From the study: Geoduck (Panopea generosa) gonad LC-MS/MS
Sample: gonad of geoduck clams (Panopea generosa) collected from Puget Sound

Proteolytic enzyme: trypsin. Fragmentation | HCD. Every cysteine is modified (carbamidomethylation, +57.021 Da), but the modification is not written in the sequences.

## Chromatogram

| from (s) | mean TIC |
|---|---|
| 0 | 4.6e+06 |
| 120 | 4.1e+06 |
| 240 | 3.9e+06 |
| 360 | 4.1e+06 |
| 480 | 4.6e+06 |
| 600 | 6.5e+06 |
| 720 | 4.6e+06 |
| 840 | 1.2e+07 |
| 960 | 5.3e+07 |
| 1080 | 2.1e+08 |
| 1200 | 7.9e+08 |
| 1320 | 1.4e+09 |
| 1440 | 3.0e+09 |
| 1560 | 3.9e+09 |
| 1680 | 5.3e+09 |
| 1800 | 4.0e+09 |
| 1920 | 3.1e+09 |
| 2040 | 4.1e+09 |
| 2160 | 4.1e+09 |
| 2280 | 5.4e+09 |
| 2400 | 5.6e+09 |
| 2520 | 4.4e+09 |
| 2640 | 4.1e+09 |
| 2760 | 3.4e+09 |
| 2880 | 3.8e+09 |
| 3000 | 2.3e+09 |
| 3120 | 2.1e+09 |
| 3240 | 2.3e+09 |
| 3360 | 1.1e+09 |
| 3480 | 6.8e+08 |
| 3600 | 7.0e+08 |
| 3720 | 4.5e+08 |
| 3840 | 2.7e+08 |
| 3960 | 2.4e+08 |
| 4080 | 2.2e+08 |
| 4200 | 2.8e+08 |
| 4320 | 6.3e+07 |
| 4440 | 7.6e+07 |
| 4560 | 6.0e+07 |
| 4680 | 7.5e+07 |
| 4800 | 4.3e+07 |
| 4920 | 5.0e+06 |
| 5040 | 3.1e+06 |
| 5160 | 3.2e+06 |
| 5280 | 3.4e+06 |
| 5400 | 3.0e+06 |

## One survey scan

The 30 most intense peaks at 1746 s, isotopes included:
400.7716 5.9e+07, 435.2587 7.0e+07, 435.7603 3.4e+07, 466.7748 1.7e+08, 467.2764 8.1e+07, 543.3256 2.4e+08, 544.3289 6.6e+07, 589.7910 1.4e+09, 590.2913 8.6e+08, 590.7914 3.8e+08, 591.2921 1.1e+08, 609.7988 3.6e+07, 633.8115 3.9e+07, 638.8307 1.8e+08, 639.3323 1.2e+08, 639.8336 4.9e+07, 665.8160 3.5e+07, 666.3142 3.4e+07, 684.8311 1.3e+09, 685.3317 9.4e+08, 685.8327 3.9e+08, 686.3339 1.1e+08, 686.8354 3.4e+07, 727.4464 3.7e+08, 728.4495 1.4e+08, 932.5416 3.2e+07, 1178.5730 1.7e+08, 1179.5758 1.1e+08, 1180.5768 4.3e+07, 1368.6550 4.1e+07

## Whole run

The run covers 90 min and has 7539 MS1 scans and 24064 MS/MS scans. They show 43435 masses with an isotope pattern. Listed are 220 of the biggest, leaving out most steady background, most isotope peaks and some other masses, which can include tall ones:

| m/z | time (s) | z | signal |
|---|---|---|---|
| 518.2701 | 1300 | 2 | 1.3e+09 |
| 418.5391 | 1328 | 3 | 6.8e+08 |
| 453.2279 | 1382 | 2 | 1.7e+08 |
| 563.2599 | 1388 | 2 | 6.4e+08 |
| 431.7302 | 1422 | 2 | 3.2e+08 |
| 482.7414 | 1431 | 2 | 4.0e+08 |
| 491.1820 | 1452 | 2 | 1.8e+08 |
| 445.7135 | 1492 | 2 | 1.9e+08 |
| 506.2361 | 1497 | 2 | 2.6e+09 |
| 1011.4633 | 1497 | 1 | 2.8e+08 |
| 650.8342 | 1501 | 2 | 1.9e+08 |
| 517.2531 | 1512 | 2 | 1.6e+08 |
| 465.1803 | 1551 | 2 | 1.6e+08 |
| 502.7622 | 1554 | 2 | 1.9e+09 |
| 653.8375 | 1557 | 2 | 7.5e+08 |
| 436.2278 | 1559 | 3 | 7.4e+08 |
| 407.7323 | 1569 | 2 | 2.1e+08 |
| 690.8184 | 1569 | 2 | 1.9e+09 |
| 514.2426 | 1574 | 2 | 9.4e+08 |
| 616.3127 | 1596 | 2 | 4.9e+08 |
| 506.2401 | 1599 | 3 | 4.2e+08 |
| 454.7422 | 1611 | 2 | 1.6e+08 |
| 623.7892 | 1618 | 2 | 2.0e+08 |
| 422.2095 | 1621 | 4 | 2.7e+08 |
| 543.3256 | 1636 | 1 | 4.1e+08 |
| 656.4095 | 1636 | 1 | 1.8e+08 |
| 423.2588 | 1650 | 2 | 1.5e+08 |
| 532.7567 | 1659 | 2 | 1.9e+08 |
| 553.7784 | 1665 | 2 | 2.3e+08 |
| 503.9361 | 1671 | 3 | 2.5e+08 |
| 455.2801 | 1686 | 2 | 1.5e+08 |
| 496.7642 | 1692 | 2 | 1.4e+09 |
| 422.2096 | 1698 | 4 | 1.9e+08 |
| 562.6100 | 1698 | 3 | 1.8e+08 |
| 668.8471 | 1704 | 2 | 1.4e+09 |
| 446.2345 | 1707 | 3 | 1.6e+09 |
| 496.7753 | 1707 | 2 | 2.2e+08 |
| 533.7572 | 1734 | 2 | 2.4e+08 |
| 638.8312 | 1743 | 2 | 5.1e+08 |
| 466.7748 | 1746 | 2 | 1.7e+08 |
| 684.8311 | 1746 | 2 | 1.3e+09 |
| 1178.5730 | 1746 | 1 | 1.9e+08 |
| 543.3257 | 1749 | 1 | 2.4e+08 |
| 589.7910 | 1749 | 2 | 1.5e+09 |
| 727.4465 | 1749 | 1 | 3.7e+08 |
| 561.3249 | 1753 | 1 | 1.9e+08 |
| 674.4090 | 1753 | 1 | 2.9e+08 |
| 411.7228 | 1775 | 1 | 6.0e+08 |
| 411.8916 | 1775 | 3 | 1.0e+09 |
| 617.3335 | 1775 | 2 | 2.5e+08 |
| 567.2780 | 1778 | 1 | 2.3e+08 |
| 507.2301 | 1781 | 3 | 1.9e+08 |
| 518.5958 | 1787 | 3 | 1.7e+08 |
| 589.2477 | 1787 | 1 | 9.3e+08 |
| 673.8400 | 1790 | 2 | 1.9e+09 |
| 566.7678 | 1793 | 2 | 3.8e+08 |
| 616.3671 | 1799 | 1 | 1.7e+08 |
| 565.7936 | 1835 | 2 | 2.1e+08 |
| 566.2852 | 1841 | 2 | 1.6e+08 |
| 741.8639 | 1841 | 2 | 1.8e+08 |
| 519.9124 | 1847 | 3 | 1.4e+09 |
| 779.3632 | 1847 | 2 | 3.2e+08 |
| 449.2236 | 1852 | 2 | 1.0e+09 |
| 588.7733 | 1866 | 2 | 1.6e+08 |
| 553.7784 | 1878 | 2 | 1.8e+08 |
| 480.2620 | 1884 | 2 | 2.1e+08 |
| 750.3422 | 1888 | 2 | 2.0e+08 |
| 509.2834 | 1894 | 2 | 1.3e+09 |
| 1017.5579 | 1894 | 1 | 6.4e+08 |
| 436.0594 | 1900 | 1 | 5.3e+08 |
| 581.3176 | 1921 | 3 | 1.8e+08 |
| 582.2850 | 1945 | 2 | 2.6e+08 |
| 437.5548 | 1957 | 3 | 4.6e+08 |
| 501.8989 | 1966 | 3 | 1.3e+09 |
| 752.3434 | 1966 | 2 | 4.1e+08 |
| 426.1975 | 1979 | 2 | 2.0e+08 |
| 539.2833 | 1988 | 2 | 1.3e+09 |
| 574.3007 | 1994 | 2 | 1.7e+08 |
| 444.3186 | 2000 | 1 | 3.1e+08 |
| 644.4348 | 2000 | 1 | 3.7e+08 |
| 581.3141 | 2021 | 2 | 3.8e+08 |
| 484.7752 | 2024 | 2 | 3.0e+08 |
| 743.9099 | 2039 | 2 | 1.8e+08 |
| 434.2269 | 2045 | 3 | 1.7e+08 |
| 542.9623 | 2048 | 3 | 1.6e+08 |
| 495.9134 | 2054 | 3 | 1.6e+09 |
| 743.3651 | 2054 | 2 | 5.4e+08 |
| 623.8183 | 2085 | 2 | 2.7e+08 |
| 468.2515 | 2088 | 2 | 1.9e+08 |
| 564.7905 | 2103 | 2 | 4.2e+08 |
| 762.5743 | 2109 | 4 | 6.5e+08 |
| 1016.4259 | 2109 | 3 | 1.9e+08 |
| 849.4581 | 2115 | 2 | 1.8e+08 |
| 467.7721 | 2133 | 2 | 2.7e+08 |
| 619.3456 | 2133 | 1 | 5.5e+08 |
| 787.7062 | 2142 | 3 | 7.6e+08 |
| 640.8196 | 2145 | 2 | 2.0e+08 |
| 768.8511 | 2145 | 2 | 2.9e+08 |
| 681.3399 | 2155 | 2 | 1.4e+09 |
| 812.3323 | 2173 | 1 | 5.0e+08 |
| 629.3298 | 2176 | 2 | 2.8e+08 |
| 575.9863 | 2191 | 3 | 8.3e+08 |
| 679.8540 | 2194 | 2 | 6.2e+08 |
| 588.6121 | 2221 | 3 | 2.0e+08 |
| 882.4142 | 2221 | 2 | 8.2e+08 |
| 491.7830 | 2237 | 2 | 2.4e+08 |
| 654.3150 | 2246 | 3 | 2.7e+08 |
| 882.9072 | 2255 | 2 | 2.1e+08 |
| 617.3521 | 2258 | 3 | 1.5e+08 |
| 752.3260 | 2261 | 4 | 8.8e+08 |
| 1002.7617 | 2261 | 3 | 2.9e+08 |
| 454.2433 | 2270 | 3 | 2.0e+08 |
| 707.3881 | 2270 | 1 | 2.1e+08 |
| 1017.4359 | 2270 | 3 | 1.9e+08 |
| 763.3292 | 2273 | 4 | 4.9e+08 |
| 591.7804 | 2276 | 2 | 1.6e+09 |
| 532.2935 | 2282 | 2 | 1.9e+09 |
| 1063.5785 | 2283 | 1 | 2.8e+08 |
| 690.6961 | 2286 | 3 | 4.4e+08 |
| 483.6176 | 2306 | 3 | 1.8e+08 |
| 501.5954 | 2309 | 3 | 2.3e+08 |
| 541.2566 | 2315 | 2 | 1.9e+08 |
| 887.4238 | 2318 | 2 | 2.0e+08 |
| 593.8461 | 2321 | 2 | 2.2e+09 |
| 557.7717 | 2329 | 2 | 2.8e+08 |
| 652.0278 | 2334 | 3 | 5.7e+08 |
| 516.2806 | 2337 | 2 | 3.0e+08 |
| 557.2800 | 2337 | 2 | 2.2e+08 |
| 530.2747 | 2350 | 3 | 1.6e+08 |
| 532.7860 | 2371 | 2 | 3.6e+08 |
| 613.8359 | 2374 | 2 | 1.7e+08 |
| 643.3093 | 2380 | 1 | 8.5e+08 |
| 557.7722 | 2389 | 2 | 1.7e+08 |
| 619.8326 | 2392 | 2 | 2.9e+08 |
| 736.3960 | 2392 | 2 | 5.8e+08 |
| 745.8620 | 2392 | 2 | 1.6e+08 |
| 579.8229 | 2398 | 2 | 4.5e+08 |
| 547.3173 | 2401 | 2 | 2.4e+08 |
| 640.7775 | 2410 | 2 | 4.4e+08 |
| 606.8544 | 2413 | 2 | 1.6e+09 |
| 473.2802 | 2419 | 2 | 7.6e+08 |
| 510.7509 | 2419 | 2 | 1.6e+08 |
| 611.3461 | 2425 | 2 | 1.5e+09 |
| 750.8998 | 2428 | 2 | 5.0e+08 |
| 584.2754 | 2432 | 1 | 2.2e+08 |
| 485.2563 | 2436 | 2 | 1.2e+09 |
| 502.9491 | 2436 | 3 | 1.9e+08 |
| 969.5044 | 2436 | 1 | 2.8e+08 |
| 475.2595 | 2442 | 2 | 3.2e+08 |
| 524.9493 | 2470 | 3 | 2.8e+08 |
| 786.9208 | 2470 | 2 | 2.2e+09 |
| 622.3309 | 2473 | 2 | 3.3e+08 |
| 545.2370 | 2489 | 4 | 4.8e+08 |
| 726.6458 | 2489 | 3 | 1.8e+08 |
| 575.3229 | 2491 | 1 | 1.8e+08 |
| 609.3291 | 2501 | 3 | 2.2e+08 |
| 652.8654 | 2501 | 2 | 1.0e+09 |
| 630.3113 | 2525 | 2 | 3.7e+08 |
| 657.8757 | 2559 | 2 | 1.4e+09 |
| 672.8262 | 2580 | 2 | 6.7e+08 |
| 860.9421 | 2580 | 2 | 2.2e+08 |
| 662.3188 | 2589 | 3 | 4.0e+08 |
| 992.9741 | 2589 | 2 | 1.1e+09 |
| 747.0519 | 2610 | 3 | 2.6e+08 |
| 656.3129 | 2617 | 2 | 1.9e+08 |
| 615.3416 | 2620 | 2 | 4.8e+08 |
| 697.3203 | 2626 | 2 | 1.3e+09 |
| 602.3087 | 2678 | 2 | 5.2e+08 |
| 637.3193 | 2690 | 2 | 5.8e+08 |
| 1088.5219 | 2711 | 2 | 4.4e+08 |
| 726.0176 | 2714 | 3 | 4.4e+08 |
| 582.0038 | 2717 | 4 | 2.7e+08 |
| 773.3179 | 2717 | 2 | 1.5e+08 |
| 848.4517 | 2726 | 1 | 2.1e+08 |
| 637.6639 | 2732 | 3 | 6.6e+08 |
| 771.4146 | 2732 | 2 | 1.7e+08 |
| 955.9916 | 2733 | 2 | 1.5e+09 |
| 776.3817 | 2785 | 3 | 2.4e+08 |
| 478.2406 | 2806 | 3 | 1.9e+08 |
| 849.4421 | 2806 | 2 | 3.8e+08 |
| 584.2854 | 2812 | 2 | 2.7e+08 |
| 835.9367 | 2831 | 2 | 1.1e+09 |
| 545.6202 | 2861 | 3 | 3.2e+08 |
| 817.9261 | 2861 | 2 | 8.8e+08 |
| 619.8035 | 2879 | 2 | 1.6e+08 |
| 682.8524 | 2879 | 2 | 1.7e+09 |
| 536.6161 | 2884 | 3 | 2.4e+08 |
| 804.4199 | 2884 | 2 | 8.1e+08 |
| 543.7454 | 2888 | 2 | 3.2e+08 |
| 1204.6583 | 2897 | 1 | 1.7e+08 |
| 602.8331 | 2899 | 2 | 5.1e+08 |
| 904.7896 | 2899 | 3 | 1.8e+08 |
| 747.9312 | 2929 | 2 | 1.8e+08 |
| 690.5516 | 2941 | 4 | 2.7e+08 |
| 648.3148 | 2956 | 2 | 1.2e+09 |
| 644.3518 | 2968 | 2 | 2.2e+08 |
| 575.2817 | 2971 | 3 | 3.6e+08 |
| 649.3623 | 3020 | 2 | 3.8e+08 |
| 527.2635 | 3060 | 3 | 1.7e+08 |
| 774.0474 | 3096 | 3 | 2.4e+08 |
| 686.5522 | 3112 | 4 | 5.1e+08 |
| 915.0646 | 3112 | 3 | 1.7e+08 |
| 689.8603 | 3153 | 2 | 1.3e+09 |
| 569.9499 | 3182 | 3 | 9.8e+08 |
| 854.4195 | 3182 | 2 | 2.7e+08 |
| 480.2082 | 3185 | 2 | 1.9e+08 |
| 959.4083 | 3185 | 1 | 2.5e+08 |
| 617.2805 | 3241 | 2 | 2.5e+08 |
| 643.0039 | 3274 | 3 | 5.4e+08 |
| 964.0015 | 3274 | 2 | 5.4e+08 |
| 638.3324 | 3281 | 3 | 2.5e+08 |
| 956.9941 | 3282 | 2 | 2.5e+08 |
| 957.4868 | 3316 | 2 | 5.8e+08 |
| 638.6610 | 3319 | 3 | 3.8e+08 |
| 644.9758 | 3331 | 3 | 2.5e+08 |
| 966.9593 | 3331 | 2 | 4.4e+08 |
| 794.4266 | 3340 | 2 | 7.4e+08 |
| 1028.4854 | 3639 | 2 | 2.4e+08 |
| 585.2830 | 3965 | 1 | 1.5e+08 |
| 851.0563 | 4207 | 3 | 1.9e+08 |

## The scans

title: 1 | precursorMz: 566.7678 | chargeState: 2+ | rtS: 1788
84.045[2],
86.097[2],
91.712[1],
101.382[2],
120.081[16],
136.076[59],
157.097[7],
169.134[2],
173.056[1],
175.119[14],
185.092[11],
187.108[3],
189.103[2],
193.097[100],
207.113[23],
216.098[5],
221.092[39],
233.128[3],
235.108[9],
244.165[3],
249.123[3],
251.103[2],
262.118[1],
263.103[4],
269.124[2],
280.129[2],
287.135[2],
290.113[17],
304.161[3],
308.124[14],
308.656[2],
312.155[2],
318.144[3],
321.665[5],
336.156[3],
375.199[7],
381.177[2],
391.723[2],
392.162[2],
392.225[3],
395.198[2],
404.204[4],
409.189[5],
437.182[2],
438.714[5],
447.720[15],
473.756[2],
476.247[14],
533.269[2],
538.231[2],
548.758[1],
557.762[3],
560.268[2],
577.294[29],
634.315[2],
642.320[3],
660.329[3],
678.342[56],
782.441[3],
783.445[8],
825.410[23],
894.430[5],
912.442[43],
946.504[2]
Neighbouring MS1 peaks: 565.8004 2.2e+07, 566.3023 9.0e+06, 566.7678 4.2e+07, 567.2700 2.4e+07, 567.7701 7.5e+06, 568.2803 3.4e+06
Explained peaks: y1 +R = 175.12 | y2 +E = 304.16 | y3 +A = 375.20 | y4 +T = 476.25 | y5 +T = 577.29 | y6 +T = 678.34 | y7 +F = 825.41 | y8 +S = 912.44 | b2 +GY = 221.09 | b3 +S = 308.12 | y2-NH3 = 287.14 | y5-NH3 = 560.27 | y6-H2O = 660.33 | y7-H2O++ = 404.20 | y8-H2O = 894.43 | y8-H2O++ = 447.72 | b3-H2O = 290.11 | b4-H2O = 437.18 | b5-H2O = 538.23 | a2 = 193.10 | a3 = 280.13 | precursor-H2O++ = 557.76 | int. SF-CO = 207.11 | int. SF = 235.11 | int. FT = 249.12 | int. YS = 251.10 | int. SFT-H2O = 318.14 | int. SFT = 336.16 | immonium E-H2O = 84.05 | immonium F = 120.08 | immonium Y = 136.08
ID: GYSFTTTAER [confident]

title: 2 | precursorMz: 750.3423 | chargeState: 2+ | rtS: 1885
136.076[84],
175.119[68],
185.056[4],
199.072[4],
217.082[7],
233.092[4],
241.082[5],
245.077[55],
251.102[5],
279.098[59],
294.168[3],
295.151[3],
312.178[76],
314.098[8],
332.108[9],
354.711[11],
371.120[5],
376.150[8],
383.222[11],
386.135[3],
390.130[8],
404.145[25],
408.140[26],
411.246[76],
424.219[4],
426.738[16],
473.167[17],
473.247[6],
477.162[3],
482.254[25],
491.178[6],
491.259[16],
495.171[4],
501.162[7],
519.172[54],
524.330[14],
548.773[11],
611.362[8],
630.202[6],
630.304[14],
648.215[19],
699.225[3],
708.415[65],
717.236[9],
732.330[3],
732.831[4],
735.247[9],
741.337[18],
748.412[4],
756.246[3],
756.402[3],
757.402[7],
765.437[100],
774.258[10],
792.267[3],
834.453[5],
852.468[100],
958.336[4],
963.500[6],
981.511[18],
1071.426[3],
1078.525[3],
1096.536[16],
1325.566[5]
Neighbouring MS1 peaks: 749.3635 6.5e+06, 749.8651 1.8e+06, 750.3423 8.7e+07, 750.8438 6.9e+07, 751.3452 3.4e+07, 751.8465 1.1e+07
Explained peaks: y1 +R = 175.12 | y2 +H = 312.18 | y3 +V = 411.25 | y4 +I = 524.33 | y5 +S = 611.36 | y6 +P = 708.42 | y6++ = 354.71 | y7 +G = 765.44 | y7++ = 383.22 | y8 +S = 852.47 | y8++ = 426.74 | y9 +E = 981.51 | y9++ = 491.26 | y10 +D = 1096.54 | y10++ = 548.77 | y11++ +Y = 630.30 | b2 +[Gln->pyro-Glu]-QE = 241.08 | b3 +Y = 404.15 | b4 +D = 519.17 | b5 +E = 648.22 | b6 +S = 735.25 | b7 +G = 792.27 | b12 = 1325.57 | y2-H2O = 294.17 | y2-NH3 = 295.15 | y7-NH3 = 748.41 | y8-H2O = 834.45 | y9-H2O = 963.50 | y9-H2O++ = 482.25 | y10-H2O = 1078.53 | b3-H2O = 386.14 | b4-H2O = 501.16 | b5-H2O = 630.20 | b6-H2O = 717.24 | b7-H2O = 774.26 | b9-H2O = 958.34 | b10-H2O = 1071.43 | a3 = 376.15 | a4 = 491.18 | precursor-H2O++ = 741.34 | int. ES-H2O = 199.07 | int. ES = 217.08 | int. DE = 245.08 | int. YD-CO = 251.10 | int. YD = 279.10 | int. DES-H2O = 314.10 | int. DES = 332.11 | int. EYD-H2O = 390.13 | int. EYD = 408.14 | int. YDES = 495.17 | immonium Y = 136.08
ID: [Gln->pyro-Glu]-QEYDESGPSIVHR [confident]

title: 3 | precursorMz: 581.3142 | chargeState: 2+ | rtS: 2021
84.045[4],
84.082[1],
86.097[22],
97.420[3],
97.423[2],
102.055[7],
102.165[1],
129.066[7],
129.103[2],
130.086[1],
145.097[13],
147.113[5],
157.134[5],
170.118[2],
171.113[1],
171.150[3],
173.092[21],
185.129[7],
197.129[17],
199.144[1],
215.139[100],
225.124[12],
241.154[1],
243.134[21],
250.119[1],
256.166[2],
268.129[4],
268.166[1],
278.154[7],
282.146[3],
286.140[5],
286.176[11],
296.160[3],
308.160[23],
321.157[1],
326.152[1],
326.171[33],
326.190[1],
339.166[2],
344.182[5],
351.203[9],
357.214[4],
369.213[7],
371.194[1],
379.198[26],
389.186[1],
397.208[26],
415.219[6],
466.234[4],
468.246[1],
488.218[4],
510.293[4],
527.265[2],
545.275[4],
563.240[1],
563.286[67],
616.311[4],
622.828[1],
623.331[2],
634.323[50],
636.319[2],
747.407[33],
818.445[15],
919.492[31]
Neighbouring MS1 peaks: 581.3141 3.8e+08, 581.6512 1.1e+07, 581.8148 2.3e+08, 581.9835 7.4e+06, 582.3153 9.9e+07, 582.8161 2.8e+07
Explained peaks: y1 +K = 147.11 | y2 +M = 278.15 | y3 +T = 379.20 | y4 +S = 466.23 | y5 +P = 563.29 | y5++ = 282.15 | y6 +A = 634.32 | y7 +L = 747.41 | y8 +A = 818.45 | y9 +T = 919.49 | b2 +EI = 243.13 | b3 +T = 344.18 | b4 +A = 415.22 | y1-H2O = 129.10 | y1-NH3 = 130.09 | y5-H2O = 545.28 | y6-H2O = 616.31 | b2-H2O = 225.12 | b3-H2O = 326.17 | b4-H2O = 397.21 | b5-H2O = 510.29 | a1 = 102.06 | a2 = 215.14 | int. TA-CO = 145.10 | int. AL-CO = 157.13 | int. TA = 173.09 | int. AL = 185.13 | int. ALA = 256.17 | int. PST-H2O = 268.13 | int. ITA-H2O = 268.17 | int. PST = 286.14 | int. ITA = 286.18 | int. TALA = 357.21 | int. LAPS = 369.21 | immonium E-H2O = 84.05 | immonium K-NH3 = 84.08 | immonium L/I = 86.10
ID: EITALAPSTMK [confident]

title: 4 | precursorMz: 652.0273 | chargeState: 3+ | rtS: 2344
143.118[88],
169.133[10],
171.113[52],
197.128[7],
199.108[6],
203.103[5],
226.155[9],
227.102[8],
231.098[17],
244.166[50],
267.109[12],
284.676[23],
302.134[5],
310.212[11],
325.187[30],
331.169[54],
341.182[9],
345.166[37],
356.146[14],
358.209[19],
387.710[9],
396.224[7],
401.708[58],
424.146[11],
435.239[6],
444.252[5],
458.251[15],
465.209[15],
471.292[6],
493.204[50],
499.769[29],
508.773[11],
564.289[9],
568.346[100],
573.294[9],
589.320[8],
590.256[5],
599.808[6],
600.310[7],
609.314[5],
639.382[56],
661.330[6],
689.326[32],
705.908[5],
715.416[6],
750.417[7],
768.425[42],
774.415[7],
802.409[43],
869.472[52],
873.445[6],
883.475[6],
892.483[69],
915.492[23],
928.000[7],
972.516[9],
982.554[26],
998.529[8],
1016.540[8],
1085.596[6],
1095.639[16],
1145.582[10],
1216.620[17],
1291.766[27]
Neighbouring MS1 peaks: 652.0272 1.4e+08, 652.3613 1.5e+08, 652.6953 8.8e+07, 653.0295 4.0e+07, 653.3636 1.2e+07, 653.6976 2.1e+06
Explained peaks: y2 +PK = 244.17 | y3 +N = 358.21 | y4 +L = 471.29 | y5 +P = 568.35 | y5++ = 284.68 | y6 +A = 639.38 | y7 +E = 768.43 | y8 +T = 869.47 | y8++ = 435.24 | y9 +L = 982.55 | y10 +L = 1095.64 | y12 +PV = 1291.77 | y16++ = 892.48 | y17++ +A = 928.00 | b2 +VA = 171.11 | b9 = 972.52 | b10 +L = 1085.60 | y2-H2O = 226.16 | y3-NH3 = 341.18 | y7-H2O = 750.42 | y13-H2O++ = 705.91 | y16-H2O++ = 883.48 | a2 = 143.12 | int. PV-CO = 169.13 | int. PV = 197.13 | int. PE-CO = 199.11 | int. TE-CO = 203.10 | int. PE = 227.10 | int. TE = 231.10 | int. EH = 267.11 | int. TEA = 302.13 | int. PVL = 310.21 | int. PLN = 325.19 | int. PEE = 356.15 | int. APLN = 396.22 | int. PEEH = 493.20 | int. PEEHP = 590.26 | int. PEEHPV = 689.33
ID: VAPEEHPVLLTEAPLNPK [probable]

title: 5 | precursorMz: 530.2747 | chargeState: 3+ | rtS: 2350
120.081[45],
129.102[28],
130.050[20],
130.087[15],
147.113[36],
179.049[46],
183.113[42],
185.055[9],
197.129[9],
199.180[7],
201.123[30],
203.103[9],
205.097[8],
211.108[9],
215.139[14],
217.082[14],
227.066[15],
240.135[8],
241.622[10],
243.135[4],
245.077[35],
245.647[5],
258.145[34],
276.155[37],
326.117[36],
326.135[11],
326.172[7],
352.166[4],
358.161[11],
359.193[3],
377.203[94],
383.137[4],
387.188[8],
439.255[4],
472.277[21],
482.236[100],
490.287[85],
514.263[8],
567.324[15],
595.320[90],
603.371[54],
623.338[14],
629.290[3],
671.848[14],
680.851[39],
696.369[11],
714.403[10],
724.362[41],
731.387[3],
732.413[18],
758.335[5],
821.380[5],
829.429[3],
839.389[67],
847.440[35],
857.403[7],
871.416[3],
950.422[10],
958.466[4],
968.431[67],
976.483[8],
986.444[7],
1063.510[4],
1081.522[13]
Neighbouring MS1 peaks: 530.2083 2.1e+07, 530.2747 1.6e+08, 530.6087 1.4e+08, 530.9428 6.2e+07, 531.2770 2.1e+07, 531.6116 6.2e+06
Explained peaks: y1 +K = 147.11 | y2 +E = 276.16 | y3 +T = 377.20 | y4 +L = 490.29 | y4++ = 245.65 | y5 +L = 603.37 | y6 +E = 732.41 | y7 +D = 847.44 | y8 +E = 976.48 | y10++ +RL = 623.34 | y11++ +D = 680.85 | b7 = 857.40 | b8 +E = 986.44 | y1-H2O = 129.10 | y1-NH3 = 130.09 | y2-H2O = 258.15 | y3-H2O = 359.19 | y4-H2O = 472.28 | y6-H2O = 714.40 | y7-H2O = 829.43 | y8-H2O = 958.47 | y11-H2O++ = 671.85 | b2-H2O = 211.11 | b3-H2O = 326.14 | b4-H2O = 482.24 | b4-H2O++ = 241.62 | b5-H2O = 595.32 | b6-H2O = 724.36 | b7-H2O = 839.39 | b8-H2O = 968.43 | b9-H2O = 1081.52 | a2 = 201.12 | int. LT-H2O = 197.13 | int. LT = 215.14 | int. ED-CO = 217.08 | int. ED-H2O = 227.07 | int. LE = 243.14 | int. ED = 245.08 | int. LED = 358.16 | int. DRLE = 514.26
ID: EVDRLEDELLTEK [confident]

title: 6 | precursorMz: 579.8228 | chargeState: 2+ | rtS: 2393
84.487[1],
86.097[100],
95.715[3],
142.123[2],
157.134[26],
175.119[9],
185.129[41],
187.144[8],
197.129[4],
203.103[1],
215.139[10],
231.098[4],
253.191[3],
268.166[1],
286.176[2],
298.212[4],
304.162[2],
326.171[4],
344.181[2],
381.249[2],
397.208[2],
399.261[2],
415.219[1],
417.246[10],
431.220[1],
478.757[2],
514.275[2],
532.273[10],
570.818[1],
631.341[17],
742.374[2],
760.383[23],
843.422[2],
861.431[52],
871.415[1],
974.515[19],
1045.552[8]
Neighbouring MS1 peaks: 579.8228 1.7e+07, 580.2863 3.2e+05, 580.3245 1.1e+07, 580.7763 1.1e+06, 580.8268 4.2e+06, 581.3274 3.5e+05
Explained peaks: y1 +R = 175.12 | y2 +E = 304.16 | y3 +L = 417.25 | y4 +D = 532.27 | y5 +V = 631.34 | y6 +E = 760.38 | y7 +T = 861.43 | y7++ = 431.22 | y8 +I = 974.52 | y9 +A = 1045.55 | b2 +LA = 185.13 | b3 +I = 298.21 | b4 +T = 399.26 | y6-H2O = 742.37 | y7-H2O = 843.42 | y8-H2O++ = 478.76 | y9-H2O++ = 514.28 | b4-H2O = 381.25 | a2 = 157.13 | precursor-H2O++ = 570.82 | int. IT-CO = 187.14 | int. IT-H2O = 197.13 | int. TE-CO = 203.10 | int. IT = 215.14 | int. TE = 231.10 | int. AIT-H2O = 268.17 | int. AIT = 286.18 | int. ITE-H2O = 326.17 | int. ITE = 344.18 | int. AITE = 415.22 | immonium L/I = 86.10
ID: LAITEVDLER [confident]

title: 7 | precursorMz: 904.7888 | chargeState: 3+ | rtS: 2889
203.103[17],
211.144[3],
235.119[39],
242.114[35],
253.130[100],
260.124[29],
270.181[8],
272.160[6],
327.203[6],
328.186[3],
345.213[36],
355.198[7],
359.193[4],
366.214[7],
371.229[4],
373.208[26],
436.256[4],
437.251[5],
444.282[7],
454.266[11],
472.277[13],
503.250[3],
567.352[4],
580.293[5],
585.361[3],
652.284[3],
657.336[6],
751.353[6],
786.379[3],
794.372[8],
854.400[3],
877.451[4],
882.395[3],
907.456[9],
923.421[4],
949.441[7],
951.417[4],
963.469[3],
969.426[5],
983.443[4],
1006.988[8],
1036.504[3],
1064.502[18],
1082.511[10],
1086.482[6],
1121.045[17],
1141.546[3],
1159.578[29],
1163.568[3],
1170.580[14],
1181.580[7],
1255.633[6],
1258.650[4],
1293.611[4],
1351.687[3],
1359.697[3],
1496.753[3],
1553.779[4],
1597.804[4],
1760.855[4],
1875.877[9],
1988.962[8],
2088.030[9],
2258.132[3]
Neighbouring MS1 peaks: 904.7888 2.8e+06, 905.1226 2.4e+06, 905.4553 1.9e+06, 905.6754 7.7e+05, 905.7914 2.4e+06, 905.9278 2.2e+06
Explained peaks: y2 +PH = 253.13 | y3 +L = 366.21 | y4 +A = 437.25 | y6 +GY = 657.34 | y7 +E = 786.38 | y8 +Y = 949.44 | y10 +PI = 1159.58 | y10++ = 580.29 | y11 +V = 1258.65 | y12 +T = 1359.70 | y13 +H = 1496.75 | y14 +T = 1597.80 | y16++ +GV = 877.45 | y18++ +GD = 963.47 | y19++ +S = 1006.99 | y20++ +D = 1064.50 | y21++ +L = 1121.05 | y22++ +V = 1170.58 | y24++ +GI = 1255.63 | b2 +TT = 203.10 | b3 +G = 260.12 | b4 +I = 373.21 | b5 +V = 472.28 | b6 +L = 585.36 | b16 = 1553.78 | y2-H2O = 235.12 | b3-H2O = 242.11 | b4-H2O = 355.20 | b5-H2O = 454.27 | b6-H2O = 567.35 | a4 = 345.21 | a5 = 444.28 | int. PI = 211.14 | int. GIV = 270.18 | int. TGI = 272.16 | int. VLD = 328.19 | int. TGIV = 371.23 | int. PIYE = 503.25
ID: TTGIVLDSGDGVTHTVPIYEGYALPH [confident]

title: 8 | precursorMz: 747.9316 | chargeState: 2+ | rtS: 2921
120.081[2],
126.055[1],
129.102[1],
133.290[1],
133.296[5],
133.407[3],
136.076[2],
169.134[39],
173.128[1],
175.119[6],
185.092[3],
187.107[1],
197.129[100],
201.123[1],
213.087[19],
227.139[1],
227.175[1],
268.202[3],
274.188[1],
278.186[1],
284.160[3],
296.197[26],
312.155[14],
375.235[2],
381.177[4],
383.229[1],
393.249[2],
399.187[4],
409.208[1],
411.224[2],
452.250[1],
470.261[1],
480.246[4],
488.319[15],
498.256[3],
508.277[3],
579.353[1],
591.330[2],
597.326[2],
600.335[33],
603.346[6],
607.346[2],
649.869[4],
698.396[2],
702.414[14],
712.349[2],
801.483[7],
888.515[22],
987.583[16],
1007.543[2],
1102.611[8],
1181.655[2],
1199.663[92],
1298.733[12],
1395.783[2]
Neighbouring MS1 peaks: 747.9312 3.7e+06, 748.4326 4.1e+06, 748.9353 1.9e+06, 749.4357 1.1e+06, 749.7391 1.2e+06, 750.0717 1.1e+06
Explained peaks: y1 +R = 175.12 | y2 +V = 274.19 | y3 +T = 375.24 | y4 +L = 488.32 | y5 +D = 603.35 | y6 +V = 702.41 | y7 +V = 801.48 | y8 +S = 888.52 | y9 +V = 987.58 | y10 +D = 1102.61 | y11 +P = 1199.66 | y11++ = 600.34 | y12 +V = 1298.73 | y12++ = 649.87 | y13 +P = 1395.78 | y13++ = 698.40 | b2 +VP = 197.13 | b3 +V = 296.20 | b4 +P = 393.25 | b5 +D = 508.28 | b6 +V = 607.35 | b10 = 1007.54 | y11-H2O = 1181.66 | y11-H2O++ = 591.33 | b3-H2O = 278.19 | a2 = 169.13 | a3 = 268.20 | a6 = 579.35 | int. TV-CO = 173.13 | int. PD-CO = 185.09 | int. VS = 187.11 | int. TV = 201.12 | int. PD = 213.09 | int. VPD = 312.16 | int. PDVS = 399.19 | int. PVPD = 409.21 | int. VPDV = 411.22 | int. PDVSV = 498.26 | int. PDVSVV = 597.33
ID: VPVPDVSVVDLTVR [confident]

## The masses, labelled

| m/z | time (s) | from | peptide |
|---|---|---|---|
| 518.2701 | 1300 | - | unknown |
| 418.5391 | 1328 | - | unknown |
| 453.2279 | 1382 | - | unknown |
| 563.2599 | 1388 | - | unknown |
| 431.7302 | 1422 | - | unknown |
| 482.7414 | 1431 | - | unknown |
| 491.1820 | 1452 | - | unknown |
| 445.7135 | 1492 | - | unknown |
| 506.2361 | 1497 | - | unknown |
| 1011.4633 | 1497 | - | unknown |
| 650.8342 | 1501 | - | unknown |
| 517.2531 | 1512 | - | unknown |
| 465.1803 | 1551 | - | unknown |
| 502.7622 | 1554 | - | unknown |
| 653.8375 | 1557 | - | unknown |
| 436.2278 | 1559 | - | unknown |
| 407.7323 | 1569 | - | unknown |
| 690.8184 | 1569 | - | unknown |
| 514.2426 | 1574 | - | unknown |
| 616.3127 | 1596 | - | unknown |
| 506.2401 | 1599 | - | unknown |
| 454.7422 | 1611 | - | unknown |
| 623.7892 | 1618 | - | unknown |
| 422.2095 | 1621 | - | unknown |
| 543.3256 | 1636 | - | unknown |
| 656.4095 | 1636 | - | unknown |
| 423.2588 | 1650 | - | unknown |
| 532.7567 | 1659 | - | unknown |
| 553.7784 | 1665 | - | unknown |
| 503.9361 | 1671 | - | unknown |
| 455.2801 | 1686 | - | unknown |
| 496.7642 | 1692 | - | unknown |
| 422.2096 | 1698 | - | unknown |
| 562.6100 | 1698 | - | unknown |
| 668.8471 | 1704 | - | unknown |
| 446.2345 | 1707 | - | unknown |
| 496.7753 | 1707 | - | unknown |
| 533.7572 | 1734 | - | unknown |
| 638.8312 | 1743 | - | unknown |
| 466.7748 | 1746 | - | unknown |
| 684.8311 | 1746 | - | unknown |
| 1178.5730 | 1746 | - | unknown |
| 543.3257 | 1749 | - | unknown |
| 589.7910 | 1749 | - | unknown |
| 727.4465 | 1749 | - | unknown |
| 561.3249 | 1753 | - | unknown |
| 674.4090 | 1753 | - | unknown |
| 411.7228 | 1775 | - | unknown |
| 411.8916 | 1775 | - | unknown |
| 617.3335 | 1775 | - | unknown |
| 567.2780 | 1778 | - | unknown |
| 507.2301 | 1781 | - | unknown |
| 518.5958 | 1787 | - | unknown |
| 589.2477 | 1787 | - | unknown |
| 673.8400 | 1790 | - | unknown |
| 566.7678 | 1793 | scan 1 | GYSFTTTAER |
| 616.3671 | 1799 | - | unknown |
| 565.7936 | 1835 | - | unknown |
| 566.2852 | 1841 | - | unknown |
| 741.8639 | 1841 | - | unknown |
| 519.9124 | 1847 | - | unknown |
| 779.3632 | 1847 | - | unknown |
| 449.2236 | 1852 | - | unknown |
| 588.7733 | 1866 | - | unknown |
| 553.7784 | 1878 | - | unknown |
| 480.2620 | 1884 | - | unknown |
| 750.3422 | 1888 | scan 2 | [Gln->pyro-Glu]-QEYDESGPSIVHR |
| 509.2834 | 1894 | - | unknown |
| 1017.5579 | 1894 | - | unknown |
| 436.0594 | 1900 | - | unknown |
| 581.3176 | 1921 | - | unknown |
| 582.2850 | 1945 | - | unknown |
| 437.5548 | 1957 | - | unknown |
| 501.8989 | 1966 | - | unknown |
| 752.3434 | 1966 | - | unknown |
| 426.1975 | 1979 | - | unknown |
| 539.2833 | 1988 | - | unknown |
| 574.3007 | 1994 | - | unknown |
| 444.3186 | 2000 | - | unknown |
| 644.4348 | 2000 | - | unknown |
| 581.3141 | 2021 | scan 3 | EITALAPSTMK |
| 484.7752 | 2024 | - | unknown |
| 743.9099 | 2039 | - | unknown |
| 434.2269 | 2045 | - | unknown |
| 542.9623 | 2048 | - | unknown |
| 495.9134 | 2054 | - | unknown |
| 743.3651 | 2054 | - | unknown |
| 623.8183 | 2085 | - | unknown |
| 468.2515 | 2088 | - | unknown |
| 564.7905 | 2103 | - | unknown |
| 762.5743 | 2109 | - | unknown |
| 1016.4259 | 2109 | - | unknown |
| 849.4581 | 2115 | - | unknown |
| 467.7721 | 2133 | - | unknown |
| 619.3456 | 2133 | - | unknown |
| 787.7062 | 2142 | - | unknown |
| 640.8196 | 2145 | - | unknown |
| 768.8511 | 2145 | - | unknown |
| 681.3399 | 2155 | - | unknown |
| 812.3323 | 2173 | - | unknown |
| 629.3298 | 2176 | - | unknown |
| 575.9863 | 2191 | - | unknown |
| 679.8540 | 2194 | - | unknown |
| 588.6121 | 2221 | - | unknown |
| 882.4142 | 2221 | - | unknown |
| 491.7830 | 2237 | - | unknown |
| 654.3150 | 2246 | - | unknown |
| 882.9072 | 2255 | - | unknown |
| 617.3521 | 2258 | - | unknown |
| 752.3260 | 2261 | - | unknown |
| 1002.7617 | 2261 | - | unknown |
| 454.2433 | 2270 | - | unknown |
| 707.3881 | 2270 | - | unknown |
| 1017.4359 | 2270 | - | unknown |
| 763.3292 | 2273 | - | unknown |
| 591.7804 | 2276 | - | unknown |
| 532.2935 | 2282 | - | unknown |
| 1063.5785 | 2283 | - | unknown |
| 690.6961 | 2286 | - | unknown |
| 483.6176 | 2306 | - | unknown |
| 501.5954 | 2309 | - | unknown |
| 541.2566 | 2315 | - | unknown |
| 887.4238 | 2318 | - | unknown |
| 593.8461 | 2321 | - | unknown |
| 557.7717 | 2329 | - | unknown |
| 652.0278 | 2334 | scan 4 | VAPEEHPVLLTEAPLNPK |
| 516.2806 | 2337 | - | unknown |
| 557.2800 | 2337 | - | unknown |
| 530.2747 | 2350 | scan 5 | EVDRLEDELLTEK |
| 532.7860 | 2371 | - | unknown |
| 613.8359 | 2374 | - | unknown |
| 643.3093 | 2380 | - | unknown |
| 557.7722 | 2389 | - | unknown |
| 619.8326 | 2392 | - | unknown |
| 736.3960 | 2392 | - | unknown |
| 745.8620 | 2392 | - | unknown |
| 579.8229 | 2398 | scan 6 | LAITEVDLER |
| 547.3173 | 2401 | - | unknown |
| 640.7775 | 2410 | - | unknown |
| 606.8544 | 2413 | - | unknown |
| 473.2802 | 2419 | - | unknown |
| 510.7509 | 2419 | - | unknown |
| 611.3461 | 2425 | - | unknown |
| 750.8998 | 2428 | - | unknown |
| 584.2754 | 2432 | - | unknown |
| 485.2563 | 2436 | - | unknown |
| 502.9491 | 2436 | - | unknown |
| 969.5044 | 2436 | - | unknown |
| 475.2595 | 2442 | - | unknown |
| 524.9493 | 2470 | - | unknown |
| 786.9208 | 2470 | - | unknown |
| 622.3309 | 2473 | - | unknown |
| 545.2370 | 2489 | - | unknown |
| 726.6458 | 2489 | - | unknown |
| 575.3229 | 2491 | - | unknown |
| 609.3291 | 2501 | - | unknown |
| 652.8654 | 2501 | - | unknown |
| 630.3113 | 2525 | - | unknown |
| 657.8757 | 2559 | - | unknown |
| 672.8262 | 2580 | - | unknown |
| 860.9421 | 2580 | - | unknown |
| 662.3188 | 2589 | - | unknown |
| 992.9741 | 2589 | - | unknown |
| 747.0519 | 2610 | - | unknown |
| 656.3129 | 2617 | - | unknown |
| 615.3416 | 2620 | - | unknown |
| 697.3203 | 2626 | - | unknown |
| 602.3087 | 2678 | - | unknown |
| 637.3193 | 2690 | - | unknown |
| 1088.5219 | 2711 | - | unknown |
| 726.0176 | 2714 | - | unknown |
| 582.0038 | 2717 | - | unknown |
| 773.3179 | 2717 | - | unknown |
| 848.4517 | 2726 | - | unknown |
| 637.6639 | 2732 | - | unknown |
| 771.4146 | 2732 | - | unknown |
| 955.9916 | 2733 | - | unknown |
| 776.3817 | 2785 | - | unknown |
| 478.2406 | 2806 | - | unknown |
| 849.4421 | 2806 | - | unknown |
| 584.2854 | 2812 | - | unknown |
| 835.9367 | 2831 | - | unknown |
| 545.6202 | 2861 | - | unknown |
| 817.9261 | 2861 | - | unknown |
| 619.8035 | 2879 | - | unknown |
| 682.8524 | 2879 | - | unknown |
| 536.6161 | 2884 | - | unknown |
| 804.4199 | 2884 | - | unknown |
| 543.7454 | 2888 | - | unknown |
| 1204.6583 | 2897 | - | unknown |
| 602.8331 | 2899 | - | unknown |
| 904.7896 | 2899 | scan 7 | TTGIVLDSGDGVTHTVPIYEGYALPH |
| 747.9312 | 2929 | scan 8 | VPVPDVSVVDLTVR |
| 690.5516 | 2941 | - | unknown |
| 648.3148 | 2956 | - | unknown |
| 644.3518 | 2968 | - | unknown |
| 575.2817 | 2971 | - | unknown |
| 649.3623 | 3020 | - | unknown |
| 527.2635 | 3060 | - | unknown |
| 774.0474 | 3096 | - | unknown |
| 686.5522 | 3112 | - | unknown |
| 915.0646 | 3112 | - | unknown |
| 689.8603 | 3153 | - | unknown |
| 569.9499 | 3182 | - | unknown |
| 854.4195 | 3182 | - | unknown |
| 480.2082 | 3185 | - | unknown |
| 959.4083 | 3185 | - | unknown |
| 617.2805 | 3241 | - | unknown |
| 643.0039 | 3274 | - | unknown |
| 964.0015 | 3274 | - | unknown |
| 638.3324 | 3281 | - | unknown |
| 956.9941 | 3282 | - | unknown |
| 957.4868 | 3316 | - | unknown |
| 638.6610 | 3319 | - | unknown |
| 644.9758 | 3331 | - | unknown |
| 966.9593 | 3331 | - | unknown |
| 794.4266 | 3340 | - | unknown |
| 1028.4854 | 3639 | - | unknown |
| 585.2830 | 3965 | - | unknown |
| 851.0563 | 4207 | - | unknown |